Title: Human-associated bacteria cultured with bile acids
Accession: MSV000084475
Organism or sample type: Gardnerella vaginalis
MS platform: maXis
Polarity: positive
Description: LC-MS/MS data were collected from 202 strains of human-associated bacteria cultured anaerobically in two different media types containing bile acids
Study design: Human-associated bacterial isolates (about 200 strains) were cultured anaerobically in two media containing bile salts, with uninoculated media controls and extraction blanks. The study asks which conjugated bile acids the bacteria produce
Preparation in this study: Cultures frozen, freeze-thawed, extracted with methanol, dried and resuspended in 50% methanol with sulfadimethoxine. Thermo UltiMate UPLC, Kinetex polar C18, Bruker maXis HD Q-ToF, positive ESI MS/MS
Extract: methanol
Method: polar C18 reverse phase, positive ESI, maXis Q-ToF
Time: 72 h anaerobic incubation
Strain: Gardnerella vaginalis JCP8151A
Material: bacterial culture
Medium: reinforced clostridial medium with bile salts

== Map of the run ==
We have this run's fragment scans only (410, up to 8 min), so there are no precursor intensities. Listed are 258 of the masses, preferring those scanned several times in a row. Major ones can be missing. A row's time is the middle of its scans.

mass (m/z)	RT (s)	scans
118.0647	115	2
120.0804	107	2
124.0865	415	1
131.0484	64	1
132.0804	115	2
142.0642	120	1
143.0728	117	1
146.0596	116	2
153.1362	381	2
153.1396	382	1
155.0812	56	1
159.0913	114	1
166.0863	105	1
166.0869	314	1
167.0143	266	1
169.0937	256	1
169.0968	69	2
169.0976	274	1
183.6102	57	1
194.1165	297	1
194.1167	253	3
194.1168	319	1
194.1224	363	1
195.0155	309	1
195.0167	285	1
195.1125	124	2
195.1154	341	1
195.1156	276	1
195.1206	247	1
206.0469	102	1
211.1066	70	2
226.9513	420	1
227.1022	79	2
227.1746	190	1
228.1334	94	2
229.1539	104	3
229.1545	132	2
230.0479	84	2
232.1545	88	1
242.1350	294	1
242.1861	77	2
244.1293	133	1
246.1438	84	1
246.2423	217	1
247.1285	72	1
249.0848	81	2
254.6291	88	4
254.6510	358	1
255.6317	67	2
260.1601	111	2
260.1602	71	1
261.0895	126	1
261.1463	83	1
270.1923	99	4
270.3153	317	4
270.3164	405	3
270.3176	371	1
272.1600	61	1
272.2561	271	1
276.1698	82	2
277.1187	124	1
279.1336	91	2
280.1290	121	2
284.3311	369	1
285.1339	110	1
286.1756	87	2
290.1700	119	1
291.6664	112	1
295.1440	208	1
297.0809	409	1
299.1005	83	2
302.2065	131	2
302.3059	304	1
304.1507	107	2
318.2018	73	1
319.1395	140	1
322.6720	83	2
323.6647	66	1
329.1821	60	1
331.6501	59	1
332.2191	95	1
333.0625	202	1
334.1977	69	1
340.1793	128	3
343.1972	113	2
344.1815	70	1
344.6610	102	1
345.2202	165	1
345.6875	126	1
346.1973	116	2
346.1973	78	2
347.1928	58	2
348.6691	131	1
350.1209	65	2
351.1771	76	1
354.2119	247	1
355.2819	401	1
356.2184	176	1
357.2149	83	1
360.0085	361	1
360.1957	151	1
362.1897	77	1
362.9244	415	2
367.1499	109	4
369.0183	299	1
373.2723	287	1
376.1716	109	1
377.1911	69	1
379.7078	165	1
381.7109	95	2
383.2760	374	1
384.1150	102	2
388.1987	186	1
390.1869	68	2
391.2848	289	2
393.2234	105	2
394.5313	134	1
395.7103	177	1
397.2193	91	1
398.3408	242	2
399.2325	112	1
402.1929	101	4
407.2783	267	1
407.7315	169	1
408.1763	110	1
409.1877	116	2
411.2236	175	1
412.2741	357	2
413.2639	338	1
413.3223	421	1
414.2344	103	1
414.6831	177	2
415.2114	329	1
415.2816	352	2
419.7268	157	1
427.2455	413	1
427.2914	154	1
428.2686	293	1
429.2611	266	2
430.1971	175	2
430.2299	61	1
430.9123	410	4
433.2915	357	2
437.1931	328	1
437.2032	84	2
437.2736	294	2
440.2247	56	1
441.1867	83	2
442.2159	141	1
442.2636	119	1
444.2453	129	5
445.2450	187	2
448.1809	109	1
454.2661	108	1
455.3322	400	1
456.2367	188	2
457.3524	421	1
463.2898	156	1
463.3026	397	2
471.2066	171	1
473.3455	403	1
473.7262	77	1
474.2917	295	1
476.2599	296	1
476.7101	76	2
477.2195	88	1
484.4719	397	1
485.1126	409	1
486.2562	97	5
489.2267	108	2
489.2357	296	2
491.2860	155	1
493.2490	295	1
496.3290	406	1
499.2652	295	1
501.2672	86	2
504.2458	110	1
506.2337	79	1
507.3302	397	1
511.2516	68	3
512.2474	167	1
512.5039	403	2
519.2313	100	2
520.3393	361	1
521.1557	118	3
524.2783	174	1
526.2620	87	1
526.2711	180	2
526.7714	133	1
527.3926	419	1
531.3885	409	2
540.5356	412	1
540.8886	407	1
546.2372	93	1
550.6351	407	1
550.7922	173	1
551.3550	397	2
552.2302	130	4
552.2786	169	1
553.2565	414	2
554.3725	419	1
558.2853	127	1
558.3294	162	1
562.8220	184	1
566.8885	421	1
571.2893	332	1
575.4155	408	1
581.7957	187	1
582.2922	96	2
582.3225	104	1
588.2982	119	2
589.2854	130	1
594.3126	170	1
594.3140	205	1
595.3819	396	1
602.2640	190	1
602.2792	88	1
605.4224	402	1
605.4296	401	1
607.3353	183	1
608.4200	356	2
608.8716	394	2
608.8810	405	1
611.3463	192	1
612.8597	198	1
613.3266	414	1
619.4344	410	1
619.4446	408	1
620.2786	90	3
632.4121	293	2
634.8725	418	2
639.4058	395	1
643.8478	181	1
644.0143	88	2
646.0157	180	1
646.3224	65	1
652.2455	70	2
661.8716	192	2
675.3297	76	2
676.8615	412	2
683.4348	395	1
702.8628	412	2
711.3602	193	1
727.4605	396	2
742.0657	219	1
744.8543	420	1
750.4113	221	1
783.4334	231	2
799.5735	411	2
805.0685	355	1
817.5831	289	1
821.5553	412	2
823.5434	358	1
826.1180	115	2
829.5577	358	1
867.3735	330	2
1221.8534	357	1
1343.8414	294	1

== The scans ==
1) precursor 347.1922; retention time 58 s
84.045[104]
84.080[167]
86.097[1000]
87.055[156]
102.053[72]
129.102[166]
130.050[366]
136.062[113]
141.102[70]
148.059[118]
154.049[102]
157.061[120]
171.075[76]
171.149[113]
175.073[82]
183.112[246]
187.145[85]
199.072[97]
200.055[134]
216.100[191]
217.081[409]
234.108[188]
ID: Likely formula C14H26N4O6 ([M+H]+, ion C14H27N4O6+). (p = 0.98).
Chance of each structure for C14H26N4O6 [M+H]+:
Ile-Asn-Thr, CCC(C)C(N)C(=O)NC(CC(N)=O)C(=O)NC(C(=O)O)C(C)O: 11%
Leu-Asn-Thr, CC(C)CC(N)C(=O)NC(CC(N)=O)C(=O)NC(C(=O)O)C(C)O: 9%
none of these: 80%
Fragment ions:
m/z 84.045 C4H6NO+
m/z 84.080 C5H10N+
m/z 86.097 C5H12N+
m/z 87.055 C3H7N2O+
m/z 129.102 C6H13N2O+
m/z 130.050 C5H8NO3+
m/z 136.062 C7H8N2O+•
m/z 141.102 C7H13N2O+
m/z 154.049 C7H8NO3+ (C7H19N3O3 lost)
m/z 157.061 C6H9N2O3+ (C8H18N2O3 lost)
m/z 171.075 C7H11N2O3+ (C7H16N2O3 lost)
m/z 171.149 C9H19N2O+ (C5H8N2O5 lost)
m/z 183.112 C9H15N2O2+ (C5H12N2O4 lost)
m/z 187.145 C9H19N2O2+ (C5H8N2O4 lost)
m/z 199.072 C8H11N2O4+ (C6H16N2O2 lost)
m/z 200.055 C8H10NO5+ (C6H17N3O lost)
m/z 217.081 C8H13N2O5+ (C6H14N2O lost)
m/z 234.108 C8H16N3O5+ (C6H11NO lost)

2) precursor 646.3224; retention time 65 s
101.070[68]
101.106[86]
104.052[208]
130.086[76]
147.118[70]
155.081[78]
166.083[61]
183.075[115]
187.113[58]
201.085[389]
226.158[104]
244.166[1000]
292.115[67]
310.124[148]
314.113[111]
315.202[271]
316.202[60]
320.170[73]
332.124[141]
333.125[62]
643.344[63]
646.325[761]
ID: Tentatively CSCCC(NC(=O)C(C)NC(=O)C(N)CCC(=O)O)C(=O)NC(C)C(=O)N1CCCC1C(=O)NC(CCCCN)C(=O)O or a related isomer (C27H47N7O9S, [M+H]+). (p = 0.67).
Fragment ions:
m/z 101.070 C4H9N2O+
m/z 104.052 C4H10NS+
m/z 130.086 C6H12NO2+
m/z 147.118 C11H15+
m/z 155.081 C7H11N2O2+
m/z 187.113 C13H15O+
m/z 201.085 C6H11N5O3+•
m/z 226.158 C16H20N+
m/z 244.166 C11H22N3O3+
m/z 315.202 C14H27N4O4+
m/z 316.202 C18H26N3O2+
m/z 646.325 precursor

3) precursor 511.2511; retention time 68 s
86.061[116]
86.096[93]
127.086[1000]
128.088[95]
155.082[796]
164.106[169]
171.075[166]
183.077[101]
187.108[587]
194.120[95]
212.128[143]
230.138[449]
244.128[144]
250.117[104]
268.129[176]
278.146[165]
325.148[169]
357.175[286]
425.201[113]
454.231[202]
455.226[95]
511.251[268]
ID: Tentatively CC(NC(=O)C1CCCN1C(=O)CNC(=O)C1CC(O)CN1C(=O)C1CCCN1C(=O)CN)C(=O)O or a related isomer (C22H34N6O8, [M+H]+). (p = 0.68).
Fragment ions:
m/z 86.096 C5H12N+
m/z 127.086 C6H11N2O+
m/z 155.082 C7H11N2O2+
m/z 164.106 C8H12N4+•
m/z 183.077 C8H11N2O3+
m/z 187.108 C8H15N2O3+
m/z 212.128 C11H18NO3+
m/z 230.138 C11H20NO4+
m/z 268.129 C12H18N3O4+
m/z 278.146 C9H20N5O5+
m/z 357.175 C10H25N6O8+ (C12H10 lost)
m/z 425.201 C19H29N4O7+ (C3H6N2O lost)
m/z 454.231 C20H32N5O7+ (C2H3NO lost)
m/z 455.226 C19H31N6O7+ (C3H4O lost)
m/z 511.251 precursor

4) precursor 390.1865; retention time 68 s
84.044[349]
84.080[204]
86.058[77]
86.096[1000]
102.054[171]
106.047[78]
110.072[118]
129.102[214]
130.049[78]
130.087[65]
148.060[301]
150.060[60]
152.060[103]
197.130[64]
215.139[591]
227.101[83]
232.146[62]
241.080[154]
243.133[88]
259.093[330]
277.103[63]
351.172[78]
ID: Likely formula C16H27N3O8 ([M+H]+, ion C16H28N3O8+). (p = 0.96).
Chance of each structure for C16H27N3O8 [M+H]+:
Ile-Glu-Glu, CCC(C)C(N)C(=O)NC(CCC(=O)O)C(=O)NC(CCC(=O)O)C(=O)O: 8%
Leu-Glu-Glu, CC(C)CC(N)C(=O)NC(CCC(=O)O)C(=O)NC(CCC(=O)O)C(=O)O: 6%
none of these: 86%
Fragment ions:
m/z 84.044 C4H6NO+
m/z 84.080 C5H10N+
m/z 86.096 C5H12N+
m/z 110.072 C5H8N3+
m/z 129.102 C6H13N2O+
m/z 130.049 C5H8NO3+
m/z 130.087 C6H12NO2+
m/z 148.060 C5H10NO4+
m/z 197.130 C10H17N2O2+ (C6H11NO6 lost)
m/z 215.139 C10H19N2O3+ (C6H9NO5 lost)
m/z 227.101 C10H15N2O4+ (C6H13NO4 lost)
m/z 243.133 C11H19N2O4+ (C5H9NO4 lost)
m/z 259.093 C10H15N2O6+ (C6H13NO2 lost)
m/z 277.103 C10H17N2O7+ (C6H11NO lost)

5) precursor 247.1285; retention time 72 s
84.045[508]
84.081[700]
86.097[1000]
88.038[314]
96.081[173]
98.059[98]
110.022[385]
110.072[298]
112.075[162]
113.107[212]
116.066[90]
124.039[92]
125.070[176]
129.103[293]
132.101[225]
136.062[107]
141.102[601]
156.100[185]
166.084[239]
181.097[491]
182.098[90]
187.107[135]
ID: Likely aspartylleucine, CC(C)CC(NC(=O)C(N)CC(=O)O)C(=O)O or a close isomer (C10H18N2O5, [M+H]+). (p = 0.78). Class: Carboxylic acids and derivatives.
Chance of each structure for C10H18N2O5 [M+H]+:
aspartylleucine, CC(C)CC(NC(=O)C(N)CC(=O)O)C(=O)O: 36%
Asp-Ile, CCC(C)C(NC(=O)C(N)CC(=O)O)C(=O)O: 4%
none of these: 60%
Fragment ions:
m/z 84.045 C4H6NO+ (C6H13NO4 lost)
m/z 84.081 C5H10N+ (C5H9NO5 lost)
m/z 86.097 C5H12N+ (C5H7NO5 lost)
m/z 88.038 C3H6NO2+ (C7H13NO3 lost)
m/z 96.081 C6H10N+ (C4H9NO5 lost)
m/z 112.075 C6H10NO+ (C4H9NO4 lost)
m/z 113.107 C6H13N2+ (C4H6O5 lost)
m/z 124.039 C6H6NO2+
m/z 129.103 C6H13N2O+ (C4H6O4 lost)
m/z 132.101 C6H14NO2+ (C4H5NO3 lost)
m/z 136.062 C7H8N2O+•
m/z 141.102 C7H13N2O+ (C3H6O4 lost)
m/z 181.097 C9H13N2O2+

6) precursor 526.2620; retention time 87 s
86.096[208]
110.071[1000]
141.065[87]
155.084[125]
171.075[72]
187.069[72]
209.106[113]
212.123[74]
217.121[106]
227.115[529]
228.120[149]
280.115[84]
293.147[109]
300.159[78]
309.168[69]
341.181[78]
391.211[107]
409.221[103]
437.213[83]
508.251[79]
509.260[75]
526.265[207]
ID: Tentatively CC(C)CC(NC(=O)CNC(=O)C(N)CCC(=O)O)C(=O)NC(Cc1cnc[nH]1)C(=O)NC(C)C(=O)O or a related isomer (C22H35N7O8, [M+H]+). (p = 0.50). Class: Polypeptides.
Chance of each structure for C22H35N7O8 [M+H]+:
CC(C)CC(NC(=O)CNC(=O)C(N)CCC(=O)O)C(=O)NC(Cc1cnc[nH]1)C(=O)NC(C)C(=O)O: 13%
none of these: 87%
Fragment ions:
m/z 86.096 C5H12N+
m/z 110.071 C5H8N3+
m/z 141.065 C6H9N2O2+
m/z 209.106 C14H13N2+
m/z 212.123 C6H18N3O5+
m/z 217.121 C10H13N6+
m/z 227.115 C9H15N4O3+
m/z 300.159 C18H22NO3+
m/z 341.181 C15H25N4O5+ (C7H11N3O3 lost)
m/z 409.221 C18H29N6O5+ (C4H7NO3 lost)
m/z 437.213 C19H29N6O6+ (C3H7NO2 lost)
m/z 508.251 C22H34N7O7+ (H2O lost)
m/z 526.265 precursor

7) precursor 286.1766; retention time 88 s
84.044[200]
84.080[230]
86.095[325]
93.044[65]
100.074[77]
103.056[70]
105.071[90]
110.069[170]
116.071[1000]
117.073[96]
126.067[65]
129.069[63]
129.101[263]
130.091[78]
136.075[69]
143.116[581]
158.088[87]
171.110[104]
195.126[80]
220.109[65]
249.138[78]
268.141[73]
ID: Likely formula C13H23N3O4 ([M+H]+, ion C13H24N3O4+).

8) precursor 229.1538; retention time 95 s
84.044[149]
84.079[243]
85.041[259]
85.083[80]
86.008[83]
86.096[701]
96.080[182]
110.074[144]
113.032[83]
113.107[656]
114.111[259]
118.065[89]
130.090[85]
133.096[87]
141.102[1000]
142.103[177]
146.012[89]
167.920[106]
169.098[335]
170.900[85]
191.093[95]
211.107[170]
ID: Likely formula C11H20N2O3 ([M+H]+, ion C11H21N2O3+). This scan alone may not settle the call. (p = 0.82).
Fragment ions:
m/z 84.044 C4H6NO+ (C7H15NO2 lost)
m/z 86.096 C5H12N+ (C6H9NO3 lost)
m/z 96.080 C6H10N+ (C5H11NO3 lost)
m/z 113.107 C6H13N2+ (C5H8O3 lost)
m/z 118.065 C8H8N+
m/z 133.096 C5H13N2O2+ (C6H8O lost)
m/z 141.102 C7H13N2O+ (C4H8O2 lost)

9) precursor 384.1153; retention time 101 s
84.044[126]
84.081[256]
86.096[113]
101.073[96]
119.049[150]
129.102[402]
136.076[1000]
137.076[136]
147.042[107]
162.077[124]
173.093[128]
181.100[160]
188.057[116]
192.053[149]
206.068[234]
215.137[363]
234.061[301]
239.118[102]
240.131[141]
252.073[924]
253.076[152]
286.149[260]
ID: Likely S-N6-succinyladenosine, O=C(O)CC(Nc1ncnc2c1ncn2C1OC(CO)C(O)C1O)C(=O)O (C14H17N5O8, [M+H]+). (p = 0.77).
Chance of each structure for C14H17N5O8 [M+H]+:
S-N6-succinyladenosine, O=C(O)CC(Nc1ncnc2c1ncn2C1OC(CO)C(O)C1O)C(=O)O: 77%
none of these: 23%
Fragment ions:
m/z 84.044 C4H6NO+
m/z 84.081 C5H10N+
m/z 86.096 C5H12N+
m/z 119.049 C8H7O+
m/z 129.102 C6H13N2O+
m/z 136.076 C8H10NO+
m/z 147.042 C7H5N3O+•
m/z 162.077 C7H8N5+
m/z 173.093 C7H13N2O3+
m/z 188.057 C8H6N5O+ (C6H12O7 lost)
m/z 192.053 C9H8N2O3+•
m/z 234.061 C8H12NO7+ (C6H6N4O lost)
m/z 252.073 C9H10N5O4+ (piece *n1cnc2c(NC(CC(=O)O)C(=O)O)ncnc21)

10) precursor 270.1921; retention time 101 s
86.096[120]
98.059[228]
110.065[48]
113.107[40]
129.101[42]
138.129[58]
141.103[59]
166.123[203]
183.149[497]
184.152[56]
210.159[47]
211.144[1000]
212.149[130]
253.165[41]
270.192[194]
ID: Likely formula C12H23N5O2 ([M+H]+, ion C12H24N5O2+). (p = 0.96).
Chance of each structure for C12H23N5O2 [M+H]+:
cyclo(L-Leu-Arg), CC(C)CC1NC(=O)C(CCCNC(=N)N)NC1=O: 44%
CCC(C)C1NC(=O)C(CCCNC(=N)N)NC1=O (in silico): 7%
none of these: 49%
Fragment ions:
m/z 86.096 C5H12N+ (C7H12N4O2 lost)
m/z 98.059 C5H8NO+ (C7H16N4O lost)
m/z 113.107 C6H13N2+ (C6H11N3O2 lost)
m/z 129.101 C6H13N2O+ (C6H11N3O lost)
m/z 141.103 C7H13N2O+ (C5H11N3O lost)
m/z 166.123 C10H16NO+ (C2H8N4O lost)
m/z 183.149 C10H19N2O+ (C2H5N3O lost)
m/z 210.159 C11H20N3O+ (CH4N2O lost)
m/z 211.144 C11H19N2O2+ (CH5N3 lost)
m/z 253.165 C12H21N4O2+ (NH3 lost)
m/z 270.192 precursor

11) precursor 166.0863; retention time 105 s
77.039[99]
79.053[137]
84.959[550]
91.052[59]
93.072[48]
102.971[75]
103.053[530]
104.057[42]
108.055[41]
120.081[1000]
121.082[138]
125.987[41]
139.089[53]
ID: Likely Phenylalanine, NC(Cc1ccccc1)C(=O)O (C9H11NO2, [M+H]+). (p = 0.88).
Chance of each structure for C9H11NO2 [M+H]+:
Phenylalanine, NC(Cc1ccccc1)C(=O)O: 88%
none of these: 12%
Fragment ions:
m/z 77.039 C6H5+ phenyl
m/z 79.053 C6H7+ (piece *c1ccccc1)
m/z 103.053 C8H7+ (CH5NO2 lost)
m/z 120.081 C8H10N+ phenylalanine immonium

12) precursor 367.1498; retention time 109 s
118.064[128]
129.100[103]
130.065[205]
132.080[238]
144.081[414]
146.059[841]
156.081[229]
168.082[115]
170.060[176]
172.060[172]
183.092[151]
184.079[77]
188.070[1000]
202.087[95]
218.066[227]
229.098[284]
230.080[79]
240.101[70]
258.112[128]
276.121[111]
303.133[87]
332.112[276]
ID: Level 3: C17H22N2O7 | [M+H]+ | 1-beta-D-Glucopyranosyl-L-tryptophan or isomer | NC(Cc1cn(C2OC(CO)C(O)C(O)C2O)c2ccccc12)C(=O)O.
Fragment ions:
m/z 130.065 C9H8N+
m/z 132.080 C9H10N+
m/z 144.081 C10H10N+
m/z 146.059 C9H8NO+
m/z 156.081 C11H10N+
m/z 168.082 C12H10N+ (C5H13NO7 lost)
m/z 170.060 C11H8NO+ (C6H15NO6 lost)
m/z 172.060 C7H10NO4+ (C10H13NO3 lost)
m/z 183.092 C12H11N2+ (C5H12O7 lost)
m/z 188.070 C11H10NO2+ (C6H13NO5 lost)
m/z 202.087 C12H12NO2+ (C5H11NO5 lost)
m/z 218.066 C8H12NO6+ (C9H11NO lost)
m/z 229.098 C13H13N2O2+ (C4H10O5 lost)
m/z 230.080 C13H12NO3+ (C4H11NO4 lost)
m/z 240.101 C15H14NO2+
m/z 258.112 C15H16NO3+ (C2H7NO4 lost)
m/z 276.121 C15H18NO4+ (C2H5NO3 lost)
m/z 303.133 C16H19N2O4+ (CH2O2 + H2O lost)
m/z 332.112 C17H18NO6+ (H2O + NH3 lost)

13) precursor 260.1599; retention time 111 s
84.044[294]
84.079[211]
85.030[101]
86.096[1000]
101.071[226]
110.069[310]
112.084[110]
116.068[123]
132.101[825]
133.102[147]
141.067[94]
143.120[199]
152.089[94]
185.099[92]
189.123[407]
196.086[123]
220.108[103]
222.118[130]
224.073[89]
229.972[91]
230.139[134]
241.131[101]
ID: Likely formula C11H21N3O4 ([M+H]+, ion C11H22N3O4+). (p = 0.81).
Chance of each structure for C11H21N3O4 [M+H]+:
Gly-Ala-Ile, CCC(C)C(NC(=O)C(C)NC(=O)CN)C(=O)O: 14%
Ala-Gly-Ile, CCC(C)C(NC(=O)CNC(=O)C(C)N)C(=O)O: 7%
none of these: 79%
Fragment ions:
m/z 84.044 C4H6NO+ (C7H16N2O3 lost)
m/z 86.096 C5H12N+ (C6H10N2O4 lost)
m/z 101.071 C4H9N2O+ (C7H13NO3 lost)
m/z 132.101 C6H14NO2+ (C5H8N2O2 lost)
m/z 189.123 C8H17N2O3+ (C3H5NO lost)

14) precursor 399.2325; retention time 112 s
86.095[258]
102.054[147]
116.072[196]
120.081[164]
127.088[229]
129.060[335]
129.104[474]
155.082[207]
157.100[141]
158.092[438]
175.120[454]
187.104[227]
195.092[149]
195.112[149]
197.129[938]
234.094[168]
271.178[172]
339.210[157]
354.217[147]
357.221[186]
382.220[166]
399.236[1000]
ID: Tentatively Pyroglutamylisoleucylarginine, CCC(C)C(NC(=O)C1CCC(=O)N1)C(=O)NC(CCCN=C(N)N)C(=O)O or a related isomer (C17H30N6O5, [M+H]+). This scan alone may not settle the call. (p = 0.51).
Chance of each structure for C17H30N6O5 [M+H]+:
Pyroglutamylisoleucylarginine, CCC(C)C(NC(=O)C1CCC(=O)N1)C(=O)NC(CCCN=C(N)N)C(=O)O: 11%
CC(C)CC(NC(=O)C1CCC(=O)N1)C(=O)NC(CCCN=C(N)N)C(=O)O: 6%
none of these: 83%
Fragment ions:
m/z 120.081 C8H10N+
m/z 127.088 C6H11N2O+
m/z 155.082 C7H11N2O2+
m/z 158.092 C6H12N3O2+
m/z 195.092 C13H11N2+
m/z 195.112 C10H15N2O2+
m/z 197.129 C10H17N2O2+
m/z 399.236 precursor

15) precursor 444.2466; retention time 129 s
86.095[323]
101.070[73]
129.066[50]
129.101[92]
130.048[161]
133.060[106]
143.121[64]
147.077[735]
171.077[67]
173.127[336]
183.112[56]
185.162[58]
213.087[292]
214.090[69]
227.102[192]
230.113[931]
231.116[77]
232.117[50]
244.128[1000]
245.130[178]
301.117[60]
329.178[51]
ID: Likely formula C19H33N5O7 ([M+H]+, ion C19H34N5O7+). (p = 0.93).
Fragment ions:
m/z 129.066 C5H9N2O2+
m/z 133.060 C4H9N2O3+
m/z 147.077 C5H11N2O3+
m/z 213.087 C9H13N2O4+
m/z 227.102 C10H15N2O4+
m/z 230.113 C9H16N3O4+
m/z 244.128 C10H18N3O4+
m/z 301.117 C16H17N2O4+

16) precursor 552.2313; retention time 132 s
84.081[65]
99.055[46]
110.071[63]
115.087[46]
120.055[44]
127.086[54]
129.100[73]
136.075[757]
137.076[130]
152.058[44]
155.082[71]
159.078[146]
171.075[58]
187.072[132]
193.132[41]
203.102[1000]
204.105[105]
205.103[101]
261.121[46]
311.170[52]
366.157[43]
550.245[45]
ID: Likely formula C24H33N5O10 ([M+H]+, ion C24H34N5O10+). (p = 0.92).
Chance of each structure for C24H33N5O10 [M+H]+:
CC(NC(=O)C(N)CC(=O)O)C(=O)NC(Cc1ccc(O)cc1)C(=O)N1CCCC1C(=O)NC(CO)C(=O)O: 54%
none of these: 46%
Fragment ions:
m/z 84.081 C5H10N+
m/z 99.055 C4H7N2O+
m/z 110.071 C5H8N3+
m/z 115.087 C5H11N2O+
m/z 120.055 C6H6N3+
m/z 127.086 C6H11N2O+
m/z 136.075 C8H10NO+
m/z 152.058 C5H6N5O+
m/z 155.082 C7H11N2O2+
m/z 187.072 C7H11N2O4+
m/z 203.102 C8H15N2O4+

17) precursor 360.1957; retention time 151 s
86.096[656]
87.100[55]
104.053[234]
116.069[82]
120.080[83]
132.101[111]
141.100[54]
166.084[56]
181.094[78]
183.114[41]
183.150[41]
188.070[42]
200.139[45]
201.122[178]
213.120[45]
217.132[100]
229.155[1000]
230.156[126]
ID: Tentatively Met-Pro-Ile, CCC(C)C(NC(=O)C1CCCN1C(=O)C(N)CCSC)C(=O)O or a related isomer (C16H29N3O4S, [M+H]+). (p = 0.50).
Chance of each structure for C16H29N3O4S [M+H]+:
Met-Pro-Ile, CCC(C)C(NC(=O)C1CCCN1C(=O)C(N)CCSC)C(=O)O: 11%
Met-Pro-Leu, CSCCC(N)C(=O)N1CCCC1C(=O)NC(CC(C)C)C(=O)O: 5%
none of these: 84%
Fragment ions:
m/z 86.096 C5H12N+
m/z 104.053 C4H10NS+
m/z 120.080 C8H10N+
m/z 132.101 C6H14NO2+
m/z 183.114 C9H15N2O2+ (C7H15NO2S lost)
m/z 183.150 C10H19N2O+ (C6H11NO3S lost)
m/z 188.070 C11H10NO2+
m/z 200.139 C9H18N3O2+ (C7H12O2S lost)
m/z 217.132 C13H17N2O+
m/z 229.155 C11H21N2O3+ (C5H9NOS lost)

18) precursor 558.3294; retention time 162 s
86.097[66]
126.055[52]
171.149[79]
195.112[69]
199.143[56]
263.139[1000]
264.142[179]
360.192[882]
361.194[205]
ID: Likely CC(C)C(N)C(=O)NC(C(=O)N1CCCC1C(=O)N1CCCC1C(=O)NC(Cc1ccccc1)C(=O)O)C(C)C or a close isomer (C29H43N5O6, [M+H]+). (p = 0.77).
Fragment ions:
m/z 86.097 C5H12N+
m/z 126.055 C6H8NO2+
m/z 171.149 C9H19N2O+
m/z 199.143 C10H19N2O2+
m/z 263.139 C14H19N2O3+
m/z 360.192 C19H26N3O4+ (C10H18N2O2 lost)

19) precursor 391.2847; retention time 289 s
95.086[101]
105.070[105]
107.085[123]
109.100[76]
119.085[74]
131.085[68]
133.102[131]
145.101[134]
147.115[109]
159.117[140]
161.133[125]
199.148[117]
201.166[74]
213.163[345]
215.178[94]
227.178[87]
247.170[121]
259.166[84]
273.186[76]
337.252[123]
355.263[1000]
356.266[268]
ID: Putatively cholic acid (C24H40O5, [M+H-H2O]+): CC(CCC(=O)O)C1CCC2C3C(O)CC4CC(O)CCC4(C)C3CC(O)C12C The spectrum does not separate it from CC(CCC(=O)O)C1CCC2(O)C3C(O)CC4CC(O)CCC4(C)C3CCC12C.
Fragment ions:
m/z 105.070 C8H9+
m/z 107.085 C8H11+
m/z 119.085 C9H11+
m/z 131.085 C10H11+
m/z 133.102 C10H13+
m/z 145.101 C11H13+
m/z 159.117 C12H15+
m/z 161.133 C12H17+
m/z 199.148 C15H19+ (C9H20O4 lost)
m/z 213.163 C16H21+ (C8H18O4 lost)
m/z 215.178 C16H23+ (C8H16O4 lost)
m/z 247.170 C16H23O2+ (C8H16O2 lost)
m/z 273.186 C18H25O2+ (C6H14O2 lost)
m/z 337.252 C24H33O+ (3 H2O lost)
m/z 355.263 C24H35O2+ (2 H2O lost)

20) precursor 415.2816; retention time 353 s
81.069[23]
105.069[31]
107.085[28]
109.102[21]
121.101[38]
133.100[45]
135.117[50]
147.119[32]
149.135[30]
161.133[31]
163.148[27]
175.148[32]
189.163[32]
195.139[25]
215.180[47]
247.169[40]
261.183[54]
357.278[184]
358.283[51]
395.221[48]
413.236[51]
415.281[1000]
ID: Level 3: C24H40O4 | [M+Na]+ | ChenoDeoxyCholic acid or isomer | CC(CCC(=O)O)C1CCC2C3C(O)CC4CC(O)CCC4(C)C3CCC12C The spectrum does not separate it from Deoxycholic acid (CC(CCC(=O)O)C1CCC2C3CCC4CC(O)CCC4(C)C3CC(O)C12C).
Fragment ions:
m/z 107.085 C8H11+
m/z 121.101 C9H13+
m/z 135.117 C10H15+
m/z 161.133 C12H17+
m/z 163.148 C12H19+
m/z 175.148 C13H19+
m/z 189.163 C14H21+
m/z 195.139 C12H19O2+
m/z 215.180 C16H23+
m/z 247.169 C16H23O2+ (C8H17NaO2 lost)
m/z 261.183 C15H26NaO2+ (C9H14O2 lost)
m/z 415.281 precursor

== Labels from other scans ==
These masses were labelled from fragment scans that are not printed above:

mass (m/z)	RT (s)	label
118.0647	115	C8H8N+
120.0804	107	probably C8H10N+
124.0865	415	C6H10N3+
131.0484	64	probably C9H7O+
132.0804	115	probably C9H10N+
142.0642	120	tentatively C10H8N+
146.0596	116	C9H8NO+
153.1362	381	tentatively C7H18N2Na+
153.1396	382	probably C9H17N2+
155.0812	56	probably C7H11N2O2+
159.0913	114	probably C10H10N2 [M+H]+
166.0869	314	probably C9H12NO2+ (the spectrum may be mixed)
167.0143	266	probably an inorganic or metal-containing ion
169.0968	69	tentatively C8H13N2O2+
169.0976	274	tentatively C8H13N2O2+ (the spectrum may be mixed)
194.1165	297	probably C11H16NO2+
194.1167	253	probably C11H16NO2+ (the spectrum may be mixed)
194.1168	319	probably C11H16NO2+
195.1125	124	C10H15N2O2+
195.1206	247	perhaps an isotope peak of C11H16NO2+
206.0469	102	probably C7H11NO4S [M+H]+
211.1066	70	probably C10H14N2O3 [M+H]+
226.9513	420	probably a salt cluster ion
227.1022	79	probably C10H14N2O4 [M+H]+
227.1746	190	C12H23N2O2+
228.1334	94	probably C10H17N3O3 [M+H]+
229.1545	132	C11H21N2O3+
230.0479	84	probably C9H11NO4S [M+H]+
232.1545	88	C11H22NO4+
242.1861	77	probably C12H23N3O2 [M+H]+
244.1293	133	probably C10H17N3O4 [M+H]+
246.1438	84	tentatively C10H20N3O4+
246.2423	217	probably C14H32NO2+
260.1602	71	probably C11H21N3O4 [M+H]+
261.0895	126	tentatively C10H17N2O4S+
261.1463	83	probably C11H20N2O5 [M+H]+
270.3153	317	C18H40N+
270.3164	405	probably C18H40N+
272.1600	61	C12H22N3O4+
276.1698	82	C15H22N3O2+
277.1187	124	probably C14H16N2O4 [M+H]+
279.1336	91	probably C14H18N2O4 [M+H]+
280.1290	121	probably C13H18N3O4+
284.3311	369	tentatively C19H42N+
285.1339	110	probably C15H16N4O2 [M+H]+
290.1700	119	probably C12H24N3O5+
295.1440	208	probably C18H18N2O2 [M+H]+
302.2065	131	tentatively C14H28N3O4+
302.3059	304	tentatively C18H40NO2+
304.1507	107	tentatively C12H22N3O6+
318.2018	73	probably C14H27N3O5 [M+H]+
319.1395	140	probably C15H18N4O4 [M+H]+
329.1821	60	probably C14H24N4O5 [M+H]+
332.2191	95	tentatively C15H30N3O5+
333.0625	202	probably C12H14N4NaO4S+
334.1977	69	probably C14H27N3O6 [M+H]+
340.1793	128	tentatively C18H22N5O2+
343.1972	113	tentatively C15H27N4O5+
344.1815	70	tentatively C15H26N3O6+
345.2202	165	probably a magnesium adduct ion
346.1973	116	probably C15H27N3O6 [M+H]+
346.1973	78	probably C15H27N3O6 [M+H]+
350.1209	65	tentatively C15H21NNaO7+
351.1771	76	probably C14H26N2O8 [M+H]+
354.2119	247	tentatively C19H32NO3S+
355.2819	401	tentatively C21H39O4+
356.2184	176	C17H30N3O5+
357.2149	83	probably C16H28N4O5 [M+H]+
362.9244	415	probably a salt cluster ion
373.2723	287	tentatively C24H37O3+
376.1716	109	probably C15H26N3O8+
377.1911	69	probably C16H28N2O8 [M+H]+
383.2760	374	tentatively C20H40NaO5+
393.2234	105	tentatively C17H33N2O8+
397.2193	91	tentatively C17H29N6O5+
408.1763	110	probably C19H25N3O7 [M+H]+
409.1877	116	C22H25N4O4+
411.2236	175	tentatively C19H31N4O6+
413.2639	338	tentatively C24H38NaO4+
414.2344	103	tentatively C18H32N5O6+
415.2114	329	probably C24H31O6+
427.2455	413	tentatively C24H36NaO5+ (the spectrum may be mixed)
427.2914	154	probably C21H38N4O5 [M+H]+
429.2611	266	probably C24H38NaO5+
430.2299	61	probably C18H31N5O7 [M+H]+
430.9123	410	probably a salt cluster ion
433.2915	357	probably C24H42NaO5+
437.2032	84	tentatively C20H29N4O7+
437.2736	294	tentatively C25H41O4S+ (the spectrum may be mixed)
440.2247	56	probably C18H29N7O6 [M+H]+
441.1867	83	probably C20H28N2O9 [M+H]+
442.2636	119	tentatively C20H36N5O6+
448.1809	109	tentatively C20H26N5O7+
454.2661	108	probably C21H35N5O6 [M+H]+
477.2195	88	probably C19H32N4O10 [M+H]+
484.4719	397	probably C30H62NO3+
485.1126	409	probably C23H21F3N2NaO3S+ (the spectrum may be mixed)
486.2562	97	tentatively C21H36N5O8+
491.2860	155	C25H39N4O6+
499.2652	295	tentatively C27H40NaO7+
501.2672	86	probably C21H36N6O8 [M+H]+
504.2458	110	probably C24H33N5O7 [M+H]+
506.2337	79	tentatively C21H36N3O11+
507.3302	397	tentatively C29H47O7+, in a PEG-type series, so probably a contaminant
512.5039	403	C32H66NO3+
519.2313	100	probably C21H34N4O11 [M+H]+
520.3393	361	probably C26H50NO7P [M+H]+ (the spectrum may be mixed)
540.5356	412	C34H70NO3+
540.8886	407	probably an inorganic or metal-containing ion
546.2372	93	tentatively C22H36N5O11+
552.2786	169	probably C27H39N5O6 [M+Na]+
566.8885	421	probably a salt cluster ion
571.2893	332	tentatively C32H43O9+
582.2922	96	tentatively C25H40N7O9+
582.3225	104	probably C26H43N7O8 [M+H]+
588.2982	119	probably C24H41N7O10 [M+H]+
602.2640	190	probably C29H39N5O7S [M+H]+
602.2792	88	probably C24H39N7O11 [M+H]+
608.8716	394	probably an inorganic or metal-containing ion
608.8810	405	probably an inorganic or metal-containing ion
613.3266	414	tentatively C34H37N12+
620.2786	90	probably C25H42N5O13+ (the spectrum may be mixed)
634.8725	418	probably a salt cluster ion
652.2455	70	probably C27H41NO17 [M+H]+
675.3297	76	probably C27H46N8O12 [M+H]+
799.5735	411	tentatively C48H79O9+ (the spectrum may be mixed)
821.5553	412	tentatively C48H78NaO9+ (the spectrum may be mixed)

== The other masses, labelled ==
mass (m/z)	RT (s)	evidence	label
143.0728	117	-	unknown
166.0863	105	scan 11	likely Phenylalanine, C9H11NO2 [M+H]+
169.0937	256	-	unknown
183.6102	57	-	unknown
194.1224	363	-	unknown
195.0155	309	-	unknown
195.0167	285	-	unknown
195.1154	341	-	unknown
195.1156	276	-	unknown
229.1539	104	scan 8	probably C11H20N2O3 [M+H]+
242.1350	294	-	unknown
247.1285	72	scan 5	likely aspartylleucine or an isomer, C10H18N2O5 [M+H]+
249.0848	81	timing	probably [M+Na]+ of the molecule that gives 227.1022 (C10H14N2O4)
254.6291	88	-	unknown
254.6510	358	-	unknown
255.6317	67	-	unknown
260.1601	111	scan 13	probably C11H21N3O4 [M+H]+
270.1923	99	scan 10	probably C12H23N5O2 [M+H]+
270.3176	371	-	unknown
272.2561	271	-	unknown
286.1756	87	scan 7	probably C13H23N3O4 [M+H]+
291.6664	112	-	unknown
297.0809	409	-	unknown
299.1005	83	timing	probably [M+K]+ of the molecule that gives 261.1463 (C11H20N2O5)
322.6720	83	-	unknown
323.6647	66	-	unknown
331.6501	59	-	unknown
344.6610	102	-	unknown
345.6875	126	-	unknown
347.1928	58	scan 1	probably C14H26N4O6 [M+H]+
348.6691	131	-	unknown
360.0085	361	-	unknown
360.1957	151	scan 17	tentatively Met-Pro-Ile or an isomer, C16H29N3O4S [M+H]+
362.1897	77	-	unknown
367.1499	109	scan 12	tentatively 1-beta-D-Glucopyranosyl-L-tryptophan or an isomer, C17H22N2O7 [M+H]+
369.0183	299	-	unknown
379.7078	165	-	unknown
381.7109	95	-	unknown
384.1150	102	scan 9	likely S-N6-succinyladenosine, C14H17N5O8 [M+H]+
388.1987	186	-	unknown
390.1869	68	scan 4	probably C16H27N3O8 [M+H]+
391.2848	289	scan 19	putatively cholic acid or an isomer, C24H40O5 [M+H-H2O]+
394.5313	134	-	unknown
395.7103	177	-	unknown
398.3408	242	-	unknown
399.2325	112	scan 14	tentatively Pyroglutamylisoleucylarginine or an isomer, C17H30N6O5 [M+H]+
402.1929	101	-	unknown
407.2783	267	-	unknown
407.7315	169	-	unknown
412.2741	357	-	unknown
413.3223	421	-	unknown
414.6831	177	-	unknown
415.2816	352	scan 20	tentatively ChenoDeoxyCholic acid or an isomer, C24H40O4 [M+Na]+
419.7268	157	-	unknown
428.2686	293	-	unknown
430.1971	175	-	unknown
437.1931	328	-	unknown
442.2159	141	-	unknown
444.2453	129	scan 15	probably C19H33N5O7 [M+H]+
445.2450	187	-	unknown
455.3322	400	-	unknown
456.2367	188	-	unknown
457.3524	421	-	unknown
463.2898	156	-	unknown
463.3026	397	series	probably a PEG-type polymer or detergent, one of a series with steps of C2H4O
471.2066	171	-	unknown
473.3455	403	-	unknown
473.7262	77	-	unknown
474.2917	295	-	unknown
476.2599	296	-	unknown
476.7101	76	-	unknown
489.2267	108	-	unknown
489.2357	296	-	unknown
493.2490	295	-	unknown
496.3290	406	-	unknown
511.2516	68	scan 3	tentatively CC(NC(=O)C1CCCN1C(=O)CNC(=O)C1CC(O)CN1C(=O)C1CCCN1C(=O)CN)C(=O)O or an isomer, C22H34N6O8 [M+H]+
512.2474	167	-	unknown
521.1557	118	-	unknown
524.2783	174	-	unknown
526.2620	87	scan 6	tentatively CC(C)CC(NC(=O)CNC(=O)C(N)CCC(=O)O)C(=O)NC(Cc1cnc[nH]1)C(=O)NC(C)C(=O)O or an isomer, C22H35N7O8 [M+H]+
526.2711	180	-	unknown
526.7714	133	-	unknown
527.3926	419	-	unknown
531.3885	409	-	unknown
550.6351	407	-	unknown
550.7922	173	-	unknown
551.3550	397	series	probably a PEG-type polymer or detergent, one of a series with steps of C2H4O
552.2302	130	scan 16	probably C24H33N5O10 [M+H]+
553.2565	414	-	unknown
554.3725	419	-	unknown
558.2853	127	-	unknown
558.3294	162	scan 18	likely CC(C)C(N)C(=O)NC(C(=O)N1CCCC1C(=O)N1CCCC1C(=O)NC(Cc1ccccc1)C(=O)O)C(C)C or an isomer, C29H43N5O6 [M+H]+
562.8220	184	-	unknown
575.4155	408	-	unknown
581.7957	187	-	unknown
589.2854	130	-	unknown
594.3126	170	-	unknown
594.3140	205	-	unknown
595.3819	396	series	probably a PEG-type polymer or detergent, one of a series with steps of C2H4O
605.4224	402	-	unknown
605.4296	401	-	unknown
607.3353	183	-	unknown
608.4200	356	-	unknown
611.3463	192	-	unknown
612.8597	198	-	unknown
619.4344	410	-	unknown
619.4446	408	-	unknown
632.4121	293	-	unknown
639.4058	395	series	probably a PEG-type polymer or detergent, one of a series with steps of C2H4O
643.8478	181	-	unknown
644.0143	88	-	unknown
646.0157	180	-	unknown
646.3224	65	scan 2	tentatively CSCCC(NC(=O)C(C)NC(=O)C(N)CCC(=O)O)C(=O)NC(C)C(=O)N1CCCC1C(=O)NC(CCCCN)C(=O)O or an isomer, C27H47N7O9S [M+H]+
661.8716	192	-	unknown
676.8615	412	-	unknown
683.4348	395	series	probably a PEG-type polymer or detergent, one of a series with steps of C2H4O
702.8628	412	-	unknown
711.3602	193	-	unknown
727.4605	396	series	probably a PEG-type polymer or detergent, one of a series with steps of C2H4O
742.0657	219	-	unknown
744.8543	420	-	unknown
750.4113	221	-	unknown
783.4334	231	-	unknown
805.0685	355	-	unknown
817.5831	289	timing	probably [2M+H]+ of the molecule that gives 391.2848 (putatively cholic acid or an isomer)
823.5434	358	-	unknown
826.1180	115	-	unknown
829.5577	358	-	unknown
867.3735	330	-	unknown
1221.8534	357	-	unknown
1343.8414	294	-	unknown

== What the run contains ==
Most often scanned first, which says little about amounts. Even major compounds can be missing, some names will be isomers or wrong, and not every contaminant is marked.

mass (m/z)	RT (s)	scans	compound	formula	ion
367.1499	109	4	tentatively 1-beta-D-Glucopyranosyl-L-tryptophan or an isomer	C17H22N2O7	[M+H]+
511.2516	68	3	tentatively CC(NC(=O)C1CCCN1C(=O)CNC(=O)C1CC(O)CN1C(=O)C1CCCN1C(=O)CN)C(=O)O or an isomer	C22H34N6O8	[M+H]+
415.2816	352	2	tentatively ChenoDeoxyCholic acid or an isomer	C24H40O4	[M+Na]+
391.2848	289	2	putatively cholic acid or an isomer	C24H40O5	[M+H-H2O]+
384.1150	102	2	likely S-N6-succinyladenosine	C14H17N5O8	[M+H]+
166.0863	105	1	likely Phenylalanine	C9H11NO2	[M+H]+
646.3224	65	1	tentatively CSCCC(NC(=O)C(C)NC(=O)C(N)CCC(=O)O)C(=O)NC(C)C(=O)N1CCCC1C(=O)NC(CCCCN)C(=O)O or an isomer	C27H47N7O9S	[M+H]+
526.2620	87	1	tentatively CC(C)CC(NC(=O)CNC(=O)C(N)CCC(=O)O)C(=O)NC(Cc1cnc[nH]1)C(=O)NC(C)C(=O)O or an isomer	C22H35N7O8	[M+H]+
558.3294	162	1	likely CC(C)C(N)C(=O)NC(C(=O)N1CCCC1C(=O)N1CCCC1C(=O)NC(Cc1ccccc1)C(=O)O)C(C)C or an isomer	C29H43N5O6	[M+H]+
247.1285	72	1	likely aspartylleucine or an isomer	C10H18N2O5	[M+H]+
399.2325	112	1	tentatively Pyroglutamylisoleucylarginine or an isomer	C17H30N6O5	[M+H]+
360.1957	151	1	tentatively Met-Pro-Ile or an isomer	C16H29N3O4S	[M+H]+